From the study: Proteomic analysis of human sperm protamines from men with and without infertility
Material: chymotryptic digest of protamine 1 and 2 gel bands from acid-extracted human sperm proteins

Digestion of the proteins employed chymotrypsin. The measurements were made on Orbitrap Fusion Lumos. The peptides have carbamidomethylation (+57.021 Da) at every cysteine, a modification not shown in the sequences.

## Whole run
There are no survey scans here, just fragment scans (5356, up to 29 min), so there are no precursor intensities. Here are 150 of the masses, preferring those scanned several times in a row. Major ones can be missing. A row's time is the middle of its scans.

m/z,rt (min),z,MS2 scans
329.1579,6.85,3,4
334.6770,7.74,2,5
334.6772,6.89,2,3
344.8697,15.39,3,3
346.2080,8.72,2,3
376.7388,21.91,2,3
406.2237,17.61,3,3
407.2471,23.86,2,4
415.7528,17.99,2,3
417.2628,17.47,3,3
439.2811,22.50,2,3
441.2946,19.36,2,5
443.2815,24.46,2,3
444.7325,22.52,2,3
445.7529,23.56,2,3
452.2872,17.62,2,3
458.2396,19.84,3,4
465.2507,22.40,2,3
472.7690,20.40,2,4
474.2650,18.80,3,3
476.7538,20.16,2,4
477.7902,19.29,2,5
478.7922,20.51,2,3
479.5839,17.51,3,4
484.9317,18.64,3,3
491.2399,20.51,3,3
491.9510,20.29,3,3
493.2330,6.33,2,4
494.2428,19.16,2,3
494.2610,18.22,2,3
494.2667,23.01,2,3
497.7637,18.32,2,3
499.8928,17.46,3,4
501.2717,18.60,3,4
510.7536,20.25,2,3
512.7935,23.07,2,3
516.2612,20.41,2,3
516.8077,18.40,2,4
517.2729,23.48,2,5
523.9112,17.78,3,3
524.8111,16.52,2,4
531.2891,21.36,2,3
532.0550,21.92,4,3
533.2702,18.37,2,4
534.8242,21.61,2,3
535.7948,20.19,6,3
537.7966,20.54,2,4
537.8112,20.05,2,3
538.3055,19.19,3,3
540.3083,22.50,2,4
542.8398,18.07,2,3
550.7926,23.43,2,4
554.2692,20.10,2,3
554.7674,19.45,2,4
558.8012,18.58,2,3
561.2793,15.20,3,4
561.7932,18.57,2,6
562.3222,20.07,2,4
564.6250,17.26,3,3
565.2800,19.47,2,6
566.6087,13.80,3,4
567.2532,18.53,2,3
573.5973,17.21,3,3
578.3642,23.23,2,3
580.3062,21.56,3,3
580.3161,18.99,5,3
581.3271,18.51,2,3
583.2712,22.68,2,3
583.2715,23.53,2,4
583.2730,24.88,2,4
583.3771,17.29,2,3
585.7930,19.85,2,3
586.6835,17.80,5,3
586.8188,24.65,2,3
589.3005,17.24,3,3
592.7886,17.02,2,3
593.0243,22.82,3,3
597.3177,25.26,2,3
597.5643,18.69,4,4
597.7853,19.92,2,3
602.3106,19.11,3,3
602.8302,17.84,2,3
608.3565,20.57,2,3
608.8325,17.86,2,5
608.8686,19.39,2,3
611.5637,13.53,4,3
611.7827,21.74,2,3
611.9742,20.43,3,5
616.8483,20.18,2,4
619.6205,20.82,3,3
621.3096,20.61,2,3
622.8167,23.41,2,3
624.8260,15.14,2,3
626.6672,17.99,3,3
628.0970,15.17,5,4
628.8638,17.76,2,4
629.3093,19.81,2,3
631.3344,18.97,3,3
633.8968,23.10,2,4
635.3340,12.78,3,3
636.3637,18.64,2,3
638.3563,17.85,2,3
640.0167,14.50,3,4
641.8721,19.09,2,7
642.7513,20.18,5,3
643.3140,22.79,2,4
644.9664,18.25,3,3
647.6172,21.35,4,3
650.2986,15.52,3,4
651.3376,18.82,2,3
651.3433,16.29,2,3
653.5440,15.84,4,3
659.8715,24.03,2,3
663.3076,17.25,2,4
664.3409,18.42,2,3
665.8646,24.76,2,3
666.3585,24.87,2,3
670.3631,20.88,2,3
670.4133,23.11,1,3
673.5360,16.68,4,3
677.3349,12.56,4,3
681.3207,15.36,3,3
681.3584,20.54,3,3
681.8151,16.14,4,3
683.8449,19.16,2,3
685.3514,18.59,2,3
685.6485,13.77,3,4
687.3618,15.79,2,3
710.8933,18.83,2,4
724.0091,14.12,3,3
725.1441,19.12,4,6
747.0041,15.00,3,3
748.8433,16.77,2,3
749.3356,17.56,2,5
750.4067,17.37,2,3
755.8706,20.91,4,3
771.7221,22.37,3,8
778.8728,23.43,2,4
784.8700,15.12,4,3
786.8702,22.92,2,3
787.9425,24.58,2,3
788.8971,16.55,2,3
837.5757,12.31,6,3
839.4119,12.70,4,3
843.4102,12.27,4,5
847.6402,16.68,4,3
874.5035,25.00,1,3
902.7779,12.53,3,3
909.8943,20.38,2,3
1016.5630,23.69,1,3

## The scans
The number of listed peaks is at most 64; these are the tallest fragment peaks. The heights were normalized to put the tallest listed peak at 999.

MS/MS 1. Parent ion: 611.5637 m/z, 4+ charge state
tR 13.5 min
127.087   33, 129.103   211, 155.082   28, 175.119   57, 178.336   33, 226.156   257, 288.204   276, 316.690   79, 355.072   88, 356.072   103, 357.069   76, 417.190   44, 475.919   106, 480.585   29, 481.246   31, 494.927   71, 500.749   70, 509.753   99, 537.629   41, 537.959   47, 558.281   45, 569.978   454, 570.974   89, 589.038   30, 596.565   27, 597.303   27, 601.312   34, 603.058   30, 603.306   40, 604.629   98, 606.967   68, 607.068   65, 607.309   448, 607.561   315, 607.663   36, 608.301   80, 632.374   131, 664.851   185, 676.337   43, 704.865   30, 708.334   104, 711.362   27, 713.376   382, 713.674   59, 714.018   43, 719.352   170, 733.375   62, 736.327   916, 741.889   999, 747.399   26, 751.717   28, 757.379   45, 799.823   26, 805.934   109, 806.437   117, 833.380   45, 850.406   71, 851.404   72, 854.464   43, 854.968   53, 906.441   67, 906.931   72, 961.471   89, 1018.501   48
Best match: SSRFEEPKGPPARQEDSKELR
Reliability: secure
Source protein: Protein chibby homolog 2 (CBY2, Q8NA61)
Fragment assignments: {"y1": 175.119, "y2": 288.204, "y5": 632.374, "y5^2": 316.690, "y6": 747.399, "y11^2": 664.851, "y12^2": 713.376, "y12^3": 475.919, "y13^2": 741.889, "y13^3": 494.927, "y14^2": 805.934, "y14^3": 537.629, "y15^2": 854.464, "y15^3": 569.978, "b6": 736.327, "b7": 833.380, "b7^2": 417.190, "b8": 961.471, "b8^2": 481.246, "b9": 1018.501, "b9^2": 509.753, "b10^2": 558.281, "b13^3": 480.585, "b16^2": 906.441, "b16^3": 604.629, "b18^3": 676.337, "b19^3": 719.352, "y12-NH3^2": 704.865, "y13-NH3^2": 733.375, "b9-H2O^2": 500.749, "b13-H2O^2": 711.362, "a6": 708.334, "precursor-H2O^4": 607.068, "precursor-NH3^4": 607.309, "int GP-CO": 127.087, "int GP": 155.082, "int PK": 226.156, "y14^3+i": 537.959, "precursor-NH3^4+i": 607.561, "y14^2+i": 806.437, "y15^2+i": 854.968}

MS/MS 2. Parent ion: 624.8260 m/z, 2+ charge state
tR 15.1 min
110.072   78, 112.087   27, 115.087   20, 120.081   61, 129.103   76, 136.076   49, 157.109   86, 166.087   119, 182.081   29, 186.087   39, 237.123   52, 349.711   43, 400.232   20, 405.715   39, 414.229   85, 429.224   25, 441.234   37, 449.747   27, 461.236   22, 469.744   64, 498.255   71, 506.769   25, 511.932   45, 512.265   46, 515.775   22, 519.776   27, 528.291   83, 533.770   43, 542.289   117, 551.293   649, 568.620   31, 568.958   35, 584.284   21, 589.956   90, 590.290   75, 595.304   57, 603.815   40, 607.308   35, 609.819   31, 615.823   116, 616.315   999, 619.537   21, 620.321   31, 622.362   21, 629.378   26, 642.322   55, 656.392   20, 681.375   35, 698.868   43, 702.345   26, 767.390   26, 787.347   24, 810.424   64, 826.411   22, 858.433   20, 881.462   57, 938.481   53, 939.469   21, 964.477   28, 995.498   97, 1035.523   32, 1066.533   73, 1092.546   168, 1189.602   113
Best match: RGAGSIREAGGAF
Reliability: secure
Source protein: ATPase inhibitor, mitochondrial (ATP5IF1, Q9UII2)
Fragment assignments: {"y1": 166.087, "y2": 237.123, "y10": 964.477, "y11": 1035.523, "y12": 1092.546, "b5": 429.224, "b7^2": 349.711, "b8^2": 414.229, "b9^2": 449.747, "b11^2": 506.769, "b12^2": 542.289, "b7-NH3": 681.375, "b8-NH3": 810.424, "b8-NH3^2": 405.715, "b9-NH3": 881.462, "b9-NH3^2": 441.234, "b10-NH3": 938.481, "b10-NH3^2": 469.744, "b11-NH3": 995.498, "b11-NH3^2": 498.255, "b12-NH3": 1066.533, "b12-NH3^2": 533.770, "precursor-H2O^2": 615.823, "precursor-NH3^2": 616.315, "int GAG": 186.087, "Imm-R-NH3": 112.087, "Imm-F": 120.081}

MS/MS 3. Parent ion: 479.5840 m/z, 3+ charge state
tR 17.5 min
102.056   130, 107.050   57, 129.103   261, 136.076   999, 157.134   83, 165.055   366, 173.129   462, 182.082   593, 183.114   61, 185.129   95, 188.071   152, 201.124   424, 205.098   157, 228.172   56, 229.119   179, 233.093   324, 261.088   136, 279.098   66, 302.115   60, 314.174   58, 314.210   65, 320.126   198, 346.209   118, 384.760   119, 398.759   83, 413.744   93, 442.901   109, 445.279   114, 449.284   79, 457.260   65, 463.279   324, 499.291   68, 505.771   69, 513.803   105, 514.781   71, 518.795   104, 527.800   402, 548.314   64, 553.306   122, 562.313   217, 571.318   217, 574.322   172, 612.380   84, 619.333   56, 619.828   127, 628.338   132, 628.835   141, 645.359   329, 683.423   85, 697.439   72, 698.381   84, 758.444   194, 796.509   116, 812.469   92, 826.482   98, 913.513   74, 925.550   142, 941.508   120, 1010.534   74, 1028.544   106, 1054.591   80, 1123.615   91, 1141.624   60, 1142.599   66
Best match: LDKVRALEESNY
Reliability: secure
Source protein: Keratin, type I cytoskeletal 10 (KRT10, P13645) (or a close relative), a common contaminant
Fragment assignments: {"y1": 182.082, "b2": 229.119, "b5": 612.380, "b6": 683.423, "b7": 796.509, "b7^2": 398.759, "b8": 925.550, "b8^2": 463.279, "b9": 1054.591, "b9^2": 527.800, "b10": 1141.624, "b10^2": 571.318, "b11^2": 628.338, "y2-NH3": 279.098, "b9-H2O^2": 518.795, "b10-H2O": 1123.615, "b10-H2O^2": 562.313, "b11-H2O^2": 619.333, "b11-NH3^2": 619.828, "a2": 201.124, "int AL-CO": 157.134, "int AL": 185.129, "int KV": 228.172, "int ALE": 314.174, "Imm-E": 102.056, "Imm-Y": 136.076, "b11^2+i": 628.835}

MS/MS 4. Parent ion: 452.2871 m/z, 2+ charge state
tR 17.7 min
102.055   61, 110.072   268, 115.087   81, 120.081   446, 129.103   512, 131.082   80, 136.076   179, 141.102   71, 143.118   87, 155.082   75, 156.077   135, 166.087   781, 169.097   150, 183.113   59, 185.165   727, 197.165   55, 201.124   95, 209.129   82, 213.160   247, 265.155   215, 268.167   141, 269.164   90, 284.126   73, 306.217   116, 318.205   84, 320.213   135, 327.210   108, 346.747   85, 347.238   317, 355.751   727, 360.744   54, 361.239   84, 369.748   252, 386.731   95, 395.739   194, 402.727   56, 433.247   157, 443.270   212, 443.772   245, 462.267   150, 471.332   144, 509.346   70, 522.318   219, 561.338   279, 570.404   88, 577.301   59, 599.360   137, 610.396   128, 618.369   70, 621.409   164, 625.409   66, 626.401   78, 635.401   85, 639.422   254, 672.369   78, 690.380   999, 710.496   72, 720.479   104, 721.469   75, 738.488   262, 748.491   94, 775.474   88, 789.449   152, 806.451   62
Best match: KTKIPAVF
Reliability: secure
Source protein: Beta-lactoglobulin (LGB, P02754, Bos taurus), a common contaminant
Fragment assignments: {"y1": 166.087, "y2": 265.155, "y4": 433.247, "y7": 775.474, "b4": 471.332, "b6": 639.422, "b6^2": 320.213, "b7": 738.488, "b7^2": 369.748, "b6-H2O": 621.409, "b7-H2O": 720.479, "b7-NH3": 721.469, "b7-H2O^2": 360.744, "b7-NH3^2": 361.239, "a7": 710.496, "precursor-NH3^2": 443.772, "int PAV": 268.167, "Imm-F": 120.081}

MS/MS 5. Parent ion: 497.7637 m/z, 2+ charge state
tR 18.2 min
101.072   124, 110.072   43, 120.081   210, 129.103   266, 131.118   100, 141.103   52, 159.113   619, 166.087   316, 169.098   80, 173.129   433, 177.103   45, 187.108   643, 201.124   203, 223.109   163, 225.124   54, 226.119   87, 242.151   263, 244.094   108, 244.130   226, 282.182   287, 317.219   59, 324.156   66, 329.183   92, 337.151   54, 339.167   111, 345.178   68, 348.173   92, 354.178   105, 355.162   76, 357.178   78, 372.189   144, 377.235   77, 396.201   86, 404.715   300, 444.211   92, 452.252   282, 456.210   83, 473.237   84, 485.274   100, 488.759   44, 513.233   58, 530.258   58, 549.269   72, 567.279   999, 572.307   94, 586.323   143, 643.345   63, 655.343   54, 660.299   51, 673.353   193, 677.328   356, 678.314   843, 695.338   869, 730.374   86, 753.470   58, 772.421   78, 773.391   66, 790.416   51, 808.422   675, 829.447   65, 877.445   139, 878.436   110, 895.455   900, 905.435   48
Best match: VSLQDKTGF
Reliability: secure
Source protein: Chymotrypsinogen A (P00766, Bos taurus) (or a close relative), a common contaminant
Fragment assignments: {"y1": 166.087, "y2": 223.109, "y3": 324.156, "y4": 452.252, "y5": 567.279, "y6": 695.338, "y6^2": 348.173, "y7": 808.422, "y7^2": 404.715, "y8": 895.455, "b2": 187.108, "b7": 772.421, "b8": 829.447, "y5-H2O": 549.269, "y6-H2O": 677.328, "y6-NH3": 678.314, "y6-H2O^2": 339.167, "y7-H2O": 790.416, "y7-NH3^2": 396.201, "y8-H2O": 877.445, "y8-NH3": 878.436, "b2-H2O": 169.098, "b3-H2O": 282.182, "a2": 159.113, "precursor-H2O^2": 488.759, "int SL-CO": 173.129, "int SL": 201.124, "int LQ": 242.151, "int QD": 244.094, "int DK": 244.130, "int SLQ": 329.183, "int DKT": 345.178, "int LQD": 357.178, "int QDK": 372.189, "int SLQD": 444.211, "int QDKT": 473.237, "int LQDK": 485.274, "Imm-Q": 101.072, "Imm-F": 120.081}

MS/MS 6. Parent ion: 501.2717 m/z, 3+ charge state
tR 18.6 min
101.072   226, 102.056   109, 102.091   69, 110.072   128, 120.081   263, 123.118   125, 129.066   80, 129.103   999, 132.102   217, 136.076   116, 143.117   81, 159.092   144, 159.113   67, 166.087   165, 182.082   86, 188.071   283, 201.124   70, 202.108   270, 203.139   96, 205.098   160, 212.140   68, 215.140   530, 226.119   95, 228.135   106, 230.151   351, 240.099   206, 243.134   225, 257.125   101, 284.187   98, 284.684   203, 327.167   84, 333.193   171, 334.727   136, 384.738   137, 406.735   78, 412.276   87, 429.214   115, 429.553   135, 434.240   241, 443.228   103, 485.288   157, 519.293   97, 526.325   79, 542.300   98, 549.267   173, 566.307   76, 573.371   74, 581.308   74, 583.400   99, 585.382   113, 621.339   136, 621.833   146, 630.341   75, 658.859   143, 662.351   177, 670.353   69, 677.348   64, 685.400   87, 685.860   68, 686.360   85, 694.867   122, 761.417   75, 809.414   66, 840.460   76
Best match: LEQQNKVLDTKW
Reliability: secure
Source protein: Keratin, type II cytoskeletal 5 (KRT5, P13647) (or a close relative), a common contaminant
Fragment assignments: {"y1": 205.098, "y2": 333.193, "y3": 434.240, "y4": 549.267, "y5": 662.351, "y6": 761.417, "y9^2": 566.307, "y10^2": 630.341, "y11^2": 694.867, "b2": 243.134, "b7": 840.460, "y10-H2O^2": 621.339, "y10-NH3^2": 621.833, "y11-H2O^2": 685.860, "a2": 215.140, "Imm-Q": 101.072, "Imm-E": 102.056, "Imm-W": 159.092, "y11-H2O^2+i": 686.360}

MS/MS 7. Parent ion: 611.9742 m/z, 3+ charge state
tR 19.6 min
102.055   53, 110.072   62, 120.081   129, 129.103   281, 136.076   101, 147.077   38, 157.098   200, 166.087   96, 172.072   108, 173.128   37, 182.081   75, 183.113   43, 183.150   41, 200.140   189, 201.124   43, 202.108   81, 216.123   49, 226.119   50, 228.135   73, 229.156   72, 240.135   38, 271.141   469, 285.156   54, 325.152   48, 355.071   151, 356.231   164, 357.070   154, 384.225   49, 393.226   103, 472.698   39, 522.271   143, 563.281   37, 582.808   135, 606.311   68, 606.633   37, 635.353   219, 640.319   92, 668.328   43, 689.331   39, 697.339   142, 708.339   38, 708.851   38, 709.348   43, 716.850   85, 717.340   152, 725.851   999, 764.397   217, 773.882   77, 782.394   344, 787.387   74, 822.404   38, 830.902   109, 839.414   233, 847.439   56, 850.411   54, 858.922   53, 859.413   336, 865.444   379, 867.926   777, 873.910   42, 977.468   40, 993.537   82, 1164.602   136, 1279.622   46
Best match: VGNLGNN[Deamidated]GNKTELERAF
Reliability: secure
Source protein: Serine/arginine-rich splicing factor 3 (SRSF3, P84103)
Fragment assignments: {"y1": 166.087, "y3": 393.226, "y4": 522.271, "y5": 635.353, "y6": 764.397, "y7": 865.444, "y8": 993.537, "y10": 1164.602, "y10^2": 582.808, "y11": 1279.622, "y11^2": 640.319, "y12^2": 697.339, "y13^2": 725.851, "y14^2": 782.394, "y15^2": 839.414, "y16^2": 867.926, "b2": 157.098, "b3": 271.141, "b4": 384.225, "y7-H2O": 847.439, "y13-H2O^2": 716.850, "y13-NH3^2": 717.340, "y14-NH3^2": 773.882, "y15-NH3^2": 830.902, "y16-H2O^2": 858.922, "y16-NH3^2": 859.413, "a2": 129.103, "a4": 356.231, "int GN": 172.072, "int NL-CO": 200.140, "int NL": 228.135, "int GNL": 285.156, "Imm-E": 102.055, "Imm-F": 120.081}

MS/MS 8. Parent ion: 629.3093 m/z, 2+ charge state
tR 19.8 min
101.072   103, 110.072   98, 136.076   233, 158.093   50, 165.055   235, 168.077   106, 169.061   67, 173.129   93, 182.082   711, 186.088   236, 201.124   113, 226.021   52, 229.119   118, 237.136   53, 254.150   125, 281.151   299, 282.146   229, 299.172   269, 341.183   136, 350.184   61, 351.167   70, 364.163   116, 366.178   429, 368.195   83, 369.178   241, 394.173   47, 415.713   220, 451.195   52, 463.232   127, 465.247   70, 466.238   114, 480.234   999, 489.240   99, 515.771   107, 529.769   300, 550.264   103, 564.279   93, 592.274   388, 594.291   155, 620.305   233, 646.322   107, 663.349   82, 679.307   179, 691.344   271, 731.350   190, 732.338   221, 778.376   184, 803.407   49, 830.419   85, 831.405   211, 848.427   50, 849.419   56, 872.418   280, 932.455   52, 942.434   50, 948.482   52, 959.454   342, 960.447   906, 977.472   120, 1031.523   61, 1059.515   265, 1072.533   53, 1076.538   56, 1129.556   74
Best match: QGLSPEHVEVY
Reliability: secure
Source protein: Protamine-2 (PRM2, P04554)
Fragment assignments: {"y1": 182.082, "y2": 281.151, "y5": 646.322, "y7": 872.418, "y8": 959.454, "y9": 1072.533, "y10": 1129.556, "b2": 186.088, "b3": 299.172, "b8": 848.427, "b9": 977.472, "b9^2": 489.240, "b10": 1076.538, "b2-H2O": 168.077, "b2-NH3": 169.061, "b3-NH3": 282.146, "b4-H2O": 368.195, "b4-NH3": 369.178, "b5-H2O": 465.247, "b6-H2O": 594.291, "b7-H2O": 731.350, "b7-NH3": 732.338, "b7-H2O^2": 366.178, "b8-H2O": 830.419, "b8-NH3": 831.405, "b8-H2O^2": 415.713, "b9-NH3": 960.447, "b10-NH3": 1059.515, "b10-H2O^2": 529.769, "a1": 101.072, "a2": 158.093, "precursor-H2O^2": 620.305, "int LS-CO": 173.129, "int LS": 201.124, "int VE": 229.119, "int HV": 237.136, "int PEH": 364.163, "int SPEH": 451.195, "int PEHV": 463.232, "int PEHVE": 592.274, "int PEHVEV": 691.344, "Imm-H": 110.072, "Imm-Y": 136.076}

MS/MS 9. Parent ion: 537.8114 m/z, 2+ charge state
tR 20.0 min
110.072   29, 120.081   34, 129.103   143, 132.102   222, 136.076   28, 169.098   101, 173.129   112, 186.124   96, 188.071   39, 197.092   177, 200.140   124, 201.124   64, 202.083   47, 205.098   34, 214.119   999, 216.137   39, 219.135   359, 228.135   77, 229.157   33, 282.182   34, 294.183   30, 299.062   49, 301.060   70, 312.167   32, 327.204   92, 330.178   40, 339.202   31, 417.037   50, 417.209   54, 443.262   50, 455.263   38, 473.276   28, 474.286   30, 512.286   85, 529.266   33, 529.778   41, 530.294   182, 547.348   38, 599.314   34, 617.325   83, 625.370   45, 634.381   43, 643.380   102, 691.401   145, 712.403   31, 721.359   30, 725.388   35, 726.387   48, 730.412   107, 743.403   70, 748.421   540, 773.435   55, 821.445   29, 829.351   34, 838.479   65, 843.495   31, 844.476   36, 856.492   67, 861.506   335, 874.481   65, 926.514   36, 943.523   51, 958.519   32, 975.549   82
Best match: VNLGGSKSISI
Reliability: secure
Source protein: Keratin, type II cytoskeletal 1 (KRT1, P04264) (or a close relative), a common contaminant
Fragment assignments: {"y1": 132.102, "y2": 219.135, "y5": 547.348, "y6": 634.381, "y7": 691.401, "y8": 748.421, "y9": 861.506, "y10": 975.549, "b2": 214.119, "b3": 327.204, "b8": 743.403, "b9": 856.492, "b10": 943.523, "y2-H2O": 201.124, "y8-H2O": 730.412, "y9-H2O": 843.495, "y9-NH3": 844.476, "y10-NH3": 958.519, "b2-NH3": 197.092, "b8-NH3": 726.387, "b9-H2O": 838.479, "a2": 186.124, "int NL-CO": 200.140, "int GGS": 202.083, "int SK": 216.137, "int NL": 228.135, "int GGSK": 330.178}

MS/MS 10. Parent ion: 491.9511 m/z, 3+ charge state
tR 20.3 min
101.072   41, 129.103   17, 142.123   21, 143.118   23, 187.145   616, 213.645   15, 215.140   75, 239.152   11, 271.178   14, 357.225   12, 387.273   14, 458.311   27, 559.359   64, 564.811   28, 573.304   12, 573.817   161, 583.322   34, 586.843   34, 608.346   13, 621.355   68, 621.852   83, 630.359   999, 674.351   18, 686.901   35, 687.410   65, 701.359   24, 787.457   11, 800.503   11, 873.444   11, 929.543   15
Best match: TISSREIQTAVRL
Reliability: secure
Source protein: Histone H2B type 1-A (H2BC1, Q96A08)
Fragment assignments: {"y3": 387.273, "y4": 458.311, "y5": 559.359, "y7": 800.503, "y8": 929.543, "y10^2": 586.843, "y11^2": 630.359, "y12^2": 686.901, "b2": 215.140, "b6": 674.351, "y2-NH3": 271.178, "y11-H2O^2": 621.355, "y11-NH3^2": 621.852, "a2": 187.145, "Imm-Q": 101.072}

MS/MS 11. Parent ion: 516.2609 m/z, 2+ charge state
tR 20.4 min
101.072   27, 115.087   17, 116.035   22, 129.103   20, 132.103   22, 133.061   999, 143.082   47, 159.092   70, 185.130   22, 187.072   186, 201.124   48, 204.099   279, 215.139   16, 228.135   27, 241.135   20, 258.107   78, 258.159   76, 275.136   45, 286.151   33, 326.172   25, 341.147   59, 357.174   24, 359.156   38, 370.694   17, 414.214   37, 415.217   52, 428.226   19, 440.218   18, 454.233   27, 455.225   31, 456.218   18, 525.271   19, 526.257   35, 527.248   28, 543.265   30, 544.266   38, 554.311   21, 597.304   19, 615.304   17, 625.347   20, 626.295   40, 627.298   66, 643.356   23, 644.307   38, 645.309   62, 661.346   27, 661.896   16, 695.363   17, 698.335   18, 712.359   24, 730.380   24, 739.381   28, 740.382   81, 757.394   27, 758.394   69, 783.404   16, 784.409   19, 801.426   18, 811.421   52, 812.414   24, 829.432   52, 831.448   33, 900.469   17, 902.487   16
Best match: WVQETLAAN
Reliability: secure
Source protein: Chymotrypsinogen B (P00767, Bos taurus), a common contaminant
Fragment assignments: {"y1": 133.061, "y2": 204.099, "y3": 275.136, "b2": 286.151, "b3": 414.214, "b4": 543.265, "b5": 644.307, "b6": 757.394, "y1-NH3": 116.035, "y2-NH3": 187.072, "y3-NH3": 258.107, "b5-H2O": 626.295, "b6-H2O": 739.381, "a2": 258.159, "int AA-CO": 115.087, "int AA": 143.082, "int LA": 185.130, "int TL": 215.139, "int VQ": 228.135, "int QET-H2O": 341.147, "int QET": 359.156, "int ETLA": 415.217, "Imm-Q": 101.072, "Imm-W": 159.092}

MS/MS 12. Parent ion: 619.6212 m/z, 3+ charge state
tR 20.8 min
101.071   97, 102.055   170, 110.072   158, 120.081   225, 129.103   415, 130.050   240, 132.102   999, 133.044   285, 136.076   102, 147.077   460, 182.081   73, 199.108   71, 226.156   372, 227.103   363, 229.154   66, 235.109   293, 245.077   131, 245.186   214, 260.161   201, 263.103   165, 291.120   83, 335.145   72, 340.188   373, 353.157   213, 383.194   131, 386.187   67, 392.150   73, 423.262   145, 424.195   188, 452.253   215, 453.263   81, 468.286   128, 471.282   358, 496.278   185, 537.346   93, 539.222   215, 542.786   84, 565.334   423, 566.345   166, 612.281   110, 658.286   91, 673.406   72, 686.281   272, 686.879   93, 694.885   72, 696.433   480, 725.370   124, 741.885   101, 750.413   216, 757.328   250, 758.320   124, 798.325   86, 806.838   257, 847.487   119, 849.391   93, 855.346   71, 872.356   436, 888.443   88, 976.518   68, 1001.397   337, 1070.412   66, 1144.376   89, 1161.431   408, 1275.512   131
Best match: NTHADFADECPKPELL
Reliability: secure
Source protein: Ran-specific GTPase-activating protein (RANBP1, P43487)
Fragment assignments: {"y1": 132.102, "y2": 245.186, "y4": 471.282, "y6": 696.433, "b3": 353.157, "b4": 424.195, "b5": 539.222, "b7": 757.328, "b8": 872.356, "b9": 1001.397, "b10": 1161.431, "b14^2": 806.838, "b3-H2O": 335.145, "b14-NH3^2": 798.325, "int PE-CO": 199.108, "int PK": 226.156, "int PE": 227.103, "int DF-CO": 235.109, "int DE": 245.077, "int DF": 263.103, "int PEL": 340.188, "int CPK": 386.187, "int PKPE": 452.253, "int KPEL": 468.286, "int PKPEL": 565.334, "Imm-E": 102.055, "Imm-H": 110.072, "Imm-F": 120.081, "Imm-C(cam)": 133.044}

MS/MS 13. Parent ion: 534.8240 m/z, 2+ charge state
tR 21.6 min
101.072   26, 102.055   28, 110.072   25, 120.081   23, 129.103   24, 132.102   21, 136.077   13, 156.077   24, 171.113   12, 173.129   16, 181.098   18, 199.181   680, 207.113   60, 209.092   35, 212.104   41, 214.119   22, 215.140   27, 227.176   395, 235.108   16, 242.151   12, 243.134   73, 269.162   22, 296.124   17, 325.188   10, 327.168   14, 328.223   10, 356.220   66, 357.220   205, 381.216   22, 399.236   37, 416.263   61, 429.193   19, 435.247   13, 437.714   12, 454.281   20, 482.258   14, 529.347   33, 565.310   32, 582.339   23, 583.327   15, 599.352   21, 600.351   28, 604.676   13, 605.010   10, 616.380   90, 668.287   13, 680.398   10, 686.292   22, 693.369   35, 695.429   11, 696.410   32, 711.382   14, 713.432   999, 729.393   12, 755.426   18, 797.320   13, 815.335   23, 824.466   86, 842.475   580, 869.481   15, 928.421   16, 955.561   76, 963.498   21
Best match: IIEPSLRQL
Reliability: secure
Source protein: Ubiquitin-ribosomal protein eL40 fusion protein (UBA52, P62987)
Fragment assignments: {"y1": 132.102, "y3": 416.263, "y4": 529.347, "y5": 616.380, "y6": 713.432, "y6^2": 357.220, "y7": 842.475, "y8": 955.561, "b2": 227.176, "b3": 356.220, "y2-H2O": 242.151, "y2-NH3": 243.134, "y3-NH3": 399.236, "y5-NH3": 599.352, "y6-H2O": 695.429, "y6-NH3": 696.410, "y7-H2O": 824.466, "a2": 199.181, "a3": 328.223, "int PSLR": 454.281, "int PSLRQ": 582.339, "Imm-Q": 101.072, "Imm-E": 102.055}

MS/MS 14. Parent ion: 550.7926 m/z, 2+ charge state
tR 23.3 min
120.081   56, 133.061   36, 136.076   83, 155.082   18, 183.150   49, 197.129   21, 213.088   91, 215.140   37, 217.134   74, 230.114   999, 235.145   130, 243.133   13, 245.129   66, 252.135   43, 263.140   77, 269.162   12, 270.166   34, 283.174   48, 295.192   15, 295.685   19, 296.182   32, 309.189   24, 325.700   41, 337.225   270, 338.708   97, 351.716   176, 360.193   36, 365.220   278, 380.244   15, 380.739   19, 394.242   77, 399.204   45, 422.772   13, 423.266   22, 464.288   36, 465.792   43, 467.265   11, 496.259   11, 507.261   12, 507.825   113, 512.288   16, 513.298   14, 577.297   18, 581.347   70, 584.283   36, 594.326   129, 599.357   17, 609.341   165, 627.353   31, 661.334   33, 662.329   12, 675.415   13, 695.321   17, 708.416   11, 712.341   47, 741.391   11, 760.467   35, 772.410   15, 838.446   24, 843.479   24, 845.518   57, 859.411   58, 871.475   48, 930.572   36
Best match: VYPFPGPIPN
Reliability: secure
Source protein: Beta-casein (CSN2, P02666, Bos taurus), a common contaminant
Fragment assignments: {"y1": 133.061, "y2": 230.114, "y6": 594.326, "y7": 741.391, "y8": 838.446, "b2": 263.140, "b3": 360.193, "b4": 507.261, "b6": 661.334, "b8": 871.475, "y2-NH3": 213.088, "y6-NH3": 577.297, "b2-H2O": 245.129, "a2": 235.145, "a8": 843.479, "int PG": 155.082, "int PGP": 252.135, "int PGPI": 365.220, "int PFPG": 399.204, "int PFPGP": 496.259, "int PFPGPI": 609.341, "Imm-F": 120.081, "Imm-Y": 136.076}

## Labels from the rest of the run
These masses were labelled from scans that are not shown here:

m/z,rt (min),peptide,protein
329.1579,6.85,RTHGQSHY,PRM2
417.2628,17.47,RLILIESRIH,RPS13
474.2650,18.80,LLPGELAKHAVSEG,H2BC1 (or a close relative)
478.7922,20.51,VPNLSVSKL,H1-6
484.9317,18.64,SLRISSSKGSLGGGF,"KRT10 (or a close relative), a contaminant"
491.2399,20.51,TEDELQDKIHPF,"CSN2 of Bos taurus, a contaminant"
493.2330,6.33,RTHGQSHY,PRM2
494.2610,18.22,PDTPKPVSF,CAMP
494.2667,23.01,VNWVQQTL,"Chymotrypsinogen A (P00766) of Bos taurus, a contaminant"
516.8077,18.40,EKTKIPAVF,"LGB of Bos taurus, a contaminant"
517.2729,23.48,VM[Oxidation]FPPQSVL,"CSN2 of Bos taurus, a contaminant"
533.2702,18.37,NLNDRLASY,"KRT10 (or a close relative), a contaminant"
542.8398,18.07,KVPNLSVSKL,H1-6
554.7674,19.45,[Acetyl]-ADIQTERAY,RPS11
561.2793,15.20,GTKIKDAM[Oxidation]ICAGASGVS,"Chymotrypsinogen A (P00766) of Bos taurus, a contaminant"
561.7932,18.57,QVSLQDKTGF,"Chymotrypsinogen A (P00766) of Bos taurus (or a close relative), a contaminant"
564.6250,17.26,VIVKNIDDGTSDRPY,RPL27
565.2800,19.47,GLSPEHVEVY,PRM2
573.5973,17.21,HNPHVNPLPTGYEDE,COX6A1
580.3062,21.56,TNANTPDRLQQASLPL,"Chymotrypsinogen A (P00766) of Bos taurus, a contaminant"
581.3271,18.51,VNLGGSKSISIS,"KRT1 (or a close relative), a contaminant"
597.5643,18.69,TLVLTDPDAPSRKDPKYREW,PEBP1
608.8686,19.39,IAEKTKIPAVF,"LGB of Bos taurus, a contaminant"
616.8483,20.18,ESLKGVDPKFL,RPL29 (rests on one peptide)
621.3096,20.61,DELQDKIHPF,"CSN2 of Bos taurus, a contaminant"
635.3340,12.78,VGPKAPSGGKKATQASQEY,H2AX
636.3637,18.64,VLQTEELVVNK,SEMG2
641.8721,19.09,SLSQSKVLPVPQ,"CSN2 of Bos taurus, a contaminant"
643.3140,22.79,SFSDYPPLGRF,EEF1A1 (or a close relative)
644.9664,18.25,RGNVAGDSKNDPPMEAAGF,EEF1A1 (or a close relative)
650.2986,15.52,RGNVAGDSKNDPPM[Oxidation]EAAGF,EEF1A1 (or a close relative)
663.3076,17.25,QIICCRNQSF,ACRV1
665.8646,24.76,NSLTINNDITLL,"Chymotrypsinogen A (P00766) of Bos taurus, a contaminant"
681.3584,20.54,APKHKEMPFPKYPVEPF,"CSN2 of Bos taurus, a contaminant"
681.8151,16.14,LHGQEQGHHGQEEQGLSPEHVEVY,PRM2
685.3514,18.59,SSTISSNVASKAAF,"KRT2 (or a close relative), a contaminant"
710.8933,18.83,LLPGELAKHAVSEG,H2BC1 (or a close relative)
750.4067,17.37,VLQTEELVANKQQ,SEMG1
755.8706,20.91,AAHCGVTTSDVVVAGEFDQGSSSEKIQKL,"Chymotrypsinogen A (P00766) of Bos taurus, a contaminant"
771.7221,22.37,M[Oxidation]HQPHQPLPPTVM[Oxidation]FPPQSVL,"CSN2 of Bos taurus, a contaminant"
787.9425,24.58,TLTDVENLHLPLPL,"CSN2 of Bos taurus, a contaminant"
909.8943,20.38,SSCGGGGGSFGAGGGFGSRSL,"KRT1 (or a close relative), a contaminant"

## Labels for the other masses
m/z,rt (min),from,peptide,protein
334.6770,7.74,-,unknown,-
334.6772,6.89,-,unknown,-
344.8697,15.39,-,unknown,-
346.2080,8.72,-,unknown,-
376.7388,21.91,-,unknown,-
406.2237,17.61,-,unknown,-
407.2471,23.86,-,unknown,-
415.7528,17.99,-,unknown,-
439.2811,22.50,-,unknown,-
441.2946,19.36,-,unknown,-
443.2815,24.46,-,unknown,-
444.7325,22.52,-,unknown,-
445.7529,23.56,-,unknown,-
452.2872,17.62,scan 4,KTKIPAVF,"LGB of Bos taurus, a contaminant"
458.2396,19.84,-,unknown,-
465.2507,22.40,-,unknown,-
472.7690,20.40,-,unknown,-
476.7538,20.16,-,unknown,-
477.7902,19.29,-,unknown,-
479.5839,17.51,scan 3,LDKVRALEESNY,"KRT10 (or a close relative), a contaminant"
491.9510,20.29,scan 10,TISSREIQTAVRL,H2BC1
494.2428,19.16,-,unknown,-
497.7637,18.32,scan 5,VSLQDKTGF,"Chymotrypsinogen A (P00766) of Bos taurus (or a close relative), a contaminant"
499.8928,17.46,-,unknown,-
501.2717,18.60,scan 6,LEQQNKVLDTKW,"KRT5 (or a close relative), a contaminant"
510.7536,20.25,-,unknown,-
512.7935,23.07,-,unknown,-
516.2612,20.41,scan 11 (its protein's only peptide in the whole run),WVQETLAAN,"Chymotrypsinogen B (P00767) of Bos taurus, a contaminant (rests on one peptide)"
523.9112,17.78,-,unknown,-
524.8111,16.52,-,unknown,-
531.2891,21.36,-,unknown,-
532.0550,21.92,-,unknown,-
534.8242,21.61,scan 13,IIEPSLRQL,UBA52
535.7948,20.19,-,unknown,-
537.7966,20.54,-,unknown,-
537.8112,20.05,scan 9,VNLGGSKSISI,"KRT1 (or a close relative), a contaminant"
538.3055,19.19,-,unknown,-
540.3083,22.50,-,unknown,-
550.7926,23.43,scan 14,VYPFPGPIPN,"CSN2 of Bos taurus, a contaminant"
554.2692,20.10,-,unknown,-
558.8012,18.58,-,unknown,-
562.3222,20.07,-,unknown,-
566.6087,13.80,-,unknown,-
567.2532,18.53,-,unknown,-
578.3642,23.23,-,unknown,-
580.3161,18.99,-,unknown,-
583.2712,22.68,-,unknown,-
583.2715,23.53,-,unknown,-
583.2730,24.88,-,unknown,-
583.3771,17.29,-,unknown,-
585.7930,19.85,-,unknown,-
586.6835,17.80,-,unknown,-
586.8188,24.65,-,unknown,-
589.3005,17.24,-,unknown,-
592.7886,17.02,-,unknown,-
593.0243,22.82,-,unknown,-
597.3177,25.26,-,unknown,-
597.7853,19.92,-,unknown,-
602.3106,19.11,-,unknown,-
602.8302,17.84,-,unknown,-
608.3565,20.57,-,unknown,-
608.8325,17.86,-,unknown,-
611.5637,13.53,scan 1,SSRFEEPKGPPARQEDSKELR,CBY2
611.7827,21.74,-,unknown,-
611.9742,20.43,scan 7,VGNLGNN[Deamidated]GNKTELERAF,SRSF3
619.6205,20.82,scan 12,NTHADFADECPKPELL,RANBP1
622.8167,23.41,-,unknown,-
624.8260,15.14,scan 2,RGAGSIREAGGAF,ATP5IF1
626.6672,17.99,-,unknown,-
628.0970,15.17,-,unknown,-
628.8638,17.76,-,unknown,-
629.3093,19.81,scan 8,QGLSPEHVEVY,PRM2
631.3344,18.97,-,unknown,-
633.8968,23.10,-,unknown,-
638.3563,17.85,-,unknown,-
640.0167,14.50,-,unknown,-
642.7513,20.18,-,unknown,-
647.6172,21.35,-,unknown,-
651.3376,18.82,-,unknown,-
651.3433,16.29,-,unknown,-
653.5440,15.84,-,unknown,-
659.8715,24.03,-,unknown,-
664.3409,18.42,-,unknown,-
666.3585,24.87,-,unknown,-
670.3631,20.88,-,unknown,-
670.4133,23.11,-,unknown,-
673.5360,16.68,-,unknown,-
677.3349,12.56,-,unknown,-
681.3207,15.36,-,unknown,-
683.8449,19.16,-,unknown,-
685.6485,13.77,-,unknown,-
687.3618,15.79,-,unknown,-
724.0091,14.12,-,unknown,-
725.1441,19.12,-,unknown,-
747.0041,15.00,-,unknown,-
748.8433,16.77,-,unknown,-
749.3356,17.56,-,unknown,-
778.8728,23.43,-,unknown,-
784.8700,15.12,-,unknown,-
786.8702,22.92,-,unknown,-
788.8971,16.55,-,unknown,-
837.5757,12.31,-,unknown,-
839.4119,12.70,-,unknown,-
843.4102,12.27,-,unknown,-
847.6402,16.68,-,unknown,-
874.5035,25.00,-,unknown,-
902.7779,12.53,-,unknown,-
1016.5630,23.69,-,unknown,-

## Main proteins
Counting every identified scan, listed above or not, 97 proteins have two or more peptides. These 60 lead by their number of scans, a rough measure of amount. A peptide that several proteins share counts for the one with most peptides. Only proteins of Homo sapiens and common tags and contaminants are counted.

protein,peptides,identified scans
"Semenogelin-2 (SEMG2, Q02383)",38,114
"Chymotrypsinogen A (P00766, Bos taurus), a common contaminant",66,105
"Protamine-2 (PRM2, P04554)",30,101
"Keratin, type II cytoskeletal 1 (KRT1, P04264), a common contaminant",65,90
"Keratin, type I cytoskeletal 10 (KRT10, P13645), a common contaminant",55,87
"Semenogelin-1 (SEMG1, P04279)",47,77
"Beta-casein (CSN2, P02666, Bos taurus), a common contaminant",34,73
"Beta-lactoglobulin (LGB, P02754, Bos taurus), a common contaminant",35,57
"Histone H2B type 1-A (H2BC1, Q96A08)",28,57
"Keratin, type I cytoskeletal 9 (KRT9, P35527), a common contaminant",36,52
"Histone H2A type 1-A (H2AC1, Q96QV6)",39,50
"Alpha-S1-casein (CSN1S1, P02662, Bos taurus), a common contaminant",25,39
"Elongation factor 1-alpha 1 (EEF1A1, P68104) (or a close relative)",16,31
"Alpha-S2-casein (CSN1S2, P02663, Bos taurus), a common contaminant",17,28
"Keratin, type II cytoskeletal 2 epidermal (KRT2, P35908), a common contaminant",20,27
"Phosphatidylethanolamine-binding protein 1 (PEBP1, P30086)",14,24
"Cathelicidin antimicrobial peptide (CAMP, P49913)",12,23
"Histone H3.3 (H3-3A, P84243) (or a close relative)",9,18
"Keratin, type II cytoskeletal 5 (KRT5, P13647), a common contaminant",12,17
"Alpha-lactalbumin (LALBA, P00711, Bos taurus), a common contaminant",12,15
"Kappa-casein (CSN3, P02668, Bos taurus), a common contaminant",12,14
"Adenosine 5'-monophosphoramidase HINT1 (HINT1, P49773)",8,14
"ATPase inhibitor, mitochondrial (ATP5IF1, Q9UII2)",7,14
"Ferritin heavy chain (FTH1, P02794)",7,13
"Histone H2A.Z (H2AZ1, P0C0S5) (or a close relative)",8,12
"Histone H2AX (H2AX, P16104)",8,12
"Histone H4 (H4C1, P62805)",7,12
"Histone H1t (H1-6, P22492)",7,12
"Sperm acrosome-associated protein 9 (SPACA9, Q96E40)",7,12
"A-kinase anchor protein 4 (AKAP4, Q5JQC9)",9,11
"Ran-specific GTPase-activating protein (RANBP1, P43487)",5,10
"Protein chibby homolog 2 (CBY2, Q8NA61)",5,10
"Protein-glutamine gamma-glutamyltransferase 4 (TGM4, P49221)",8,9
"Keratin, type I cytoskeletal 14 (KRT14, P02533), a common contaminant",8,9
"Protein FAM209B (FAM209B, Q5JX69)",5,9
"Small ribosomal subunit protein uS15 (RPS13, P62277)",4,9
"Large ribosomal subunit protein eL27 (RPL27, P61353)",3,9
"10 kDa heat shock protein, mitochondrial (HSPE1, P61604)",6,8
"Acrosomal protein SP-10 (ACRV1, P26436)",4,8
"Serine/arginine-rich splicing factor 3 (SRSF3, P84103)",4,8
"Isoform 3 of Calcium-binding tyrosine phosphorylation-regulated protein (CABYR, O75952-3)",7,7
"Albumin (ALB, P02769, Bos taurus), a common contaminant",6,7
"Histone H2A.J (H2AJ, Q9BTM1) (or a close relative)",5,7
"Large ribosomal subunit protein uL2 (RPL8, P62917)",4,7
"Cytochrome c oxidase subunit 6A1, mitochondrial (COX6A1, P12074)",3,7
"Ferritin, mitochondrial (FTMT, Q8N4E7)",3,7
"Cytochrome c (CYCS, P99999)",3,7
"Ubiquitin-ribosomal protein eL40 fusion protein (UBA52, P62987)",4,6
"Large ribosomal subunit protein eL13 (RPL13, P26373)",4,6
"Small ribosomal subunit protein uS17 (RPS11, P62280)",3,6
"Peptidyl-prolyl cis-trans isomerase A (PPIA, P62937)",5,5
"Calmodulin-1 (CALM1, P0DP23)",4,5
"Heat shock-related 70 kDa protein 2 (HSPA2, P54652)",3,5
"Spermatogenesis-associated protein 32 (SPATA32, Q96LK8)",3,5
"Protein S100-A9 (S100A9, P06702)",3,5
"Heat shock protein beta-1 (HSPB1, P04792)",3,5
"Cilia- and flagella-associated protein 276 (CFAP276, Q5T5A4)",2,5
"Filaggrin (FLG, P20930), a common contaminant",2,5
"Prolactin-inducible protein (PIP, P12273)",4,4
"Keratin, type II cytoskeletal 6A (KRT6A, P02538) (or a close relative), a common contaminant",4,4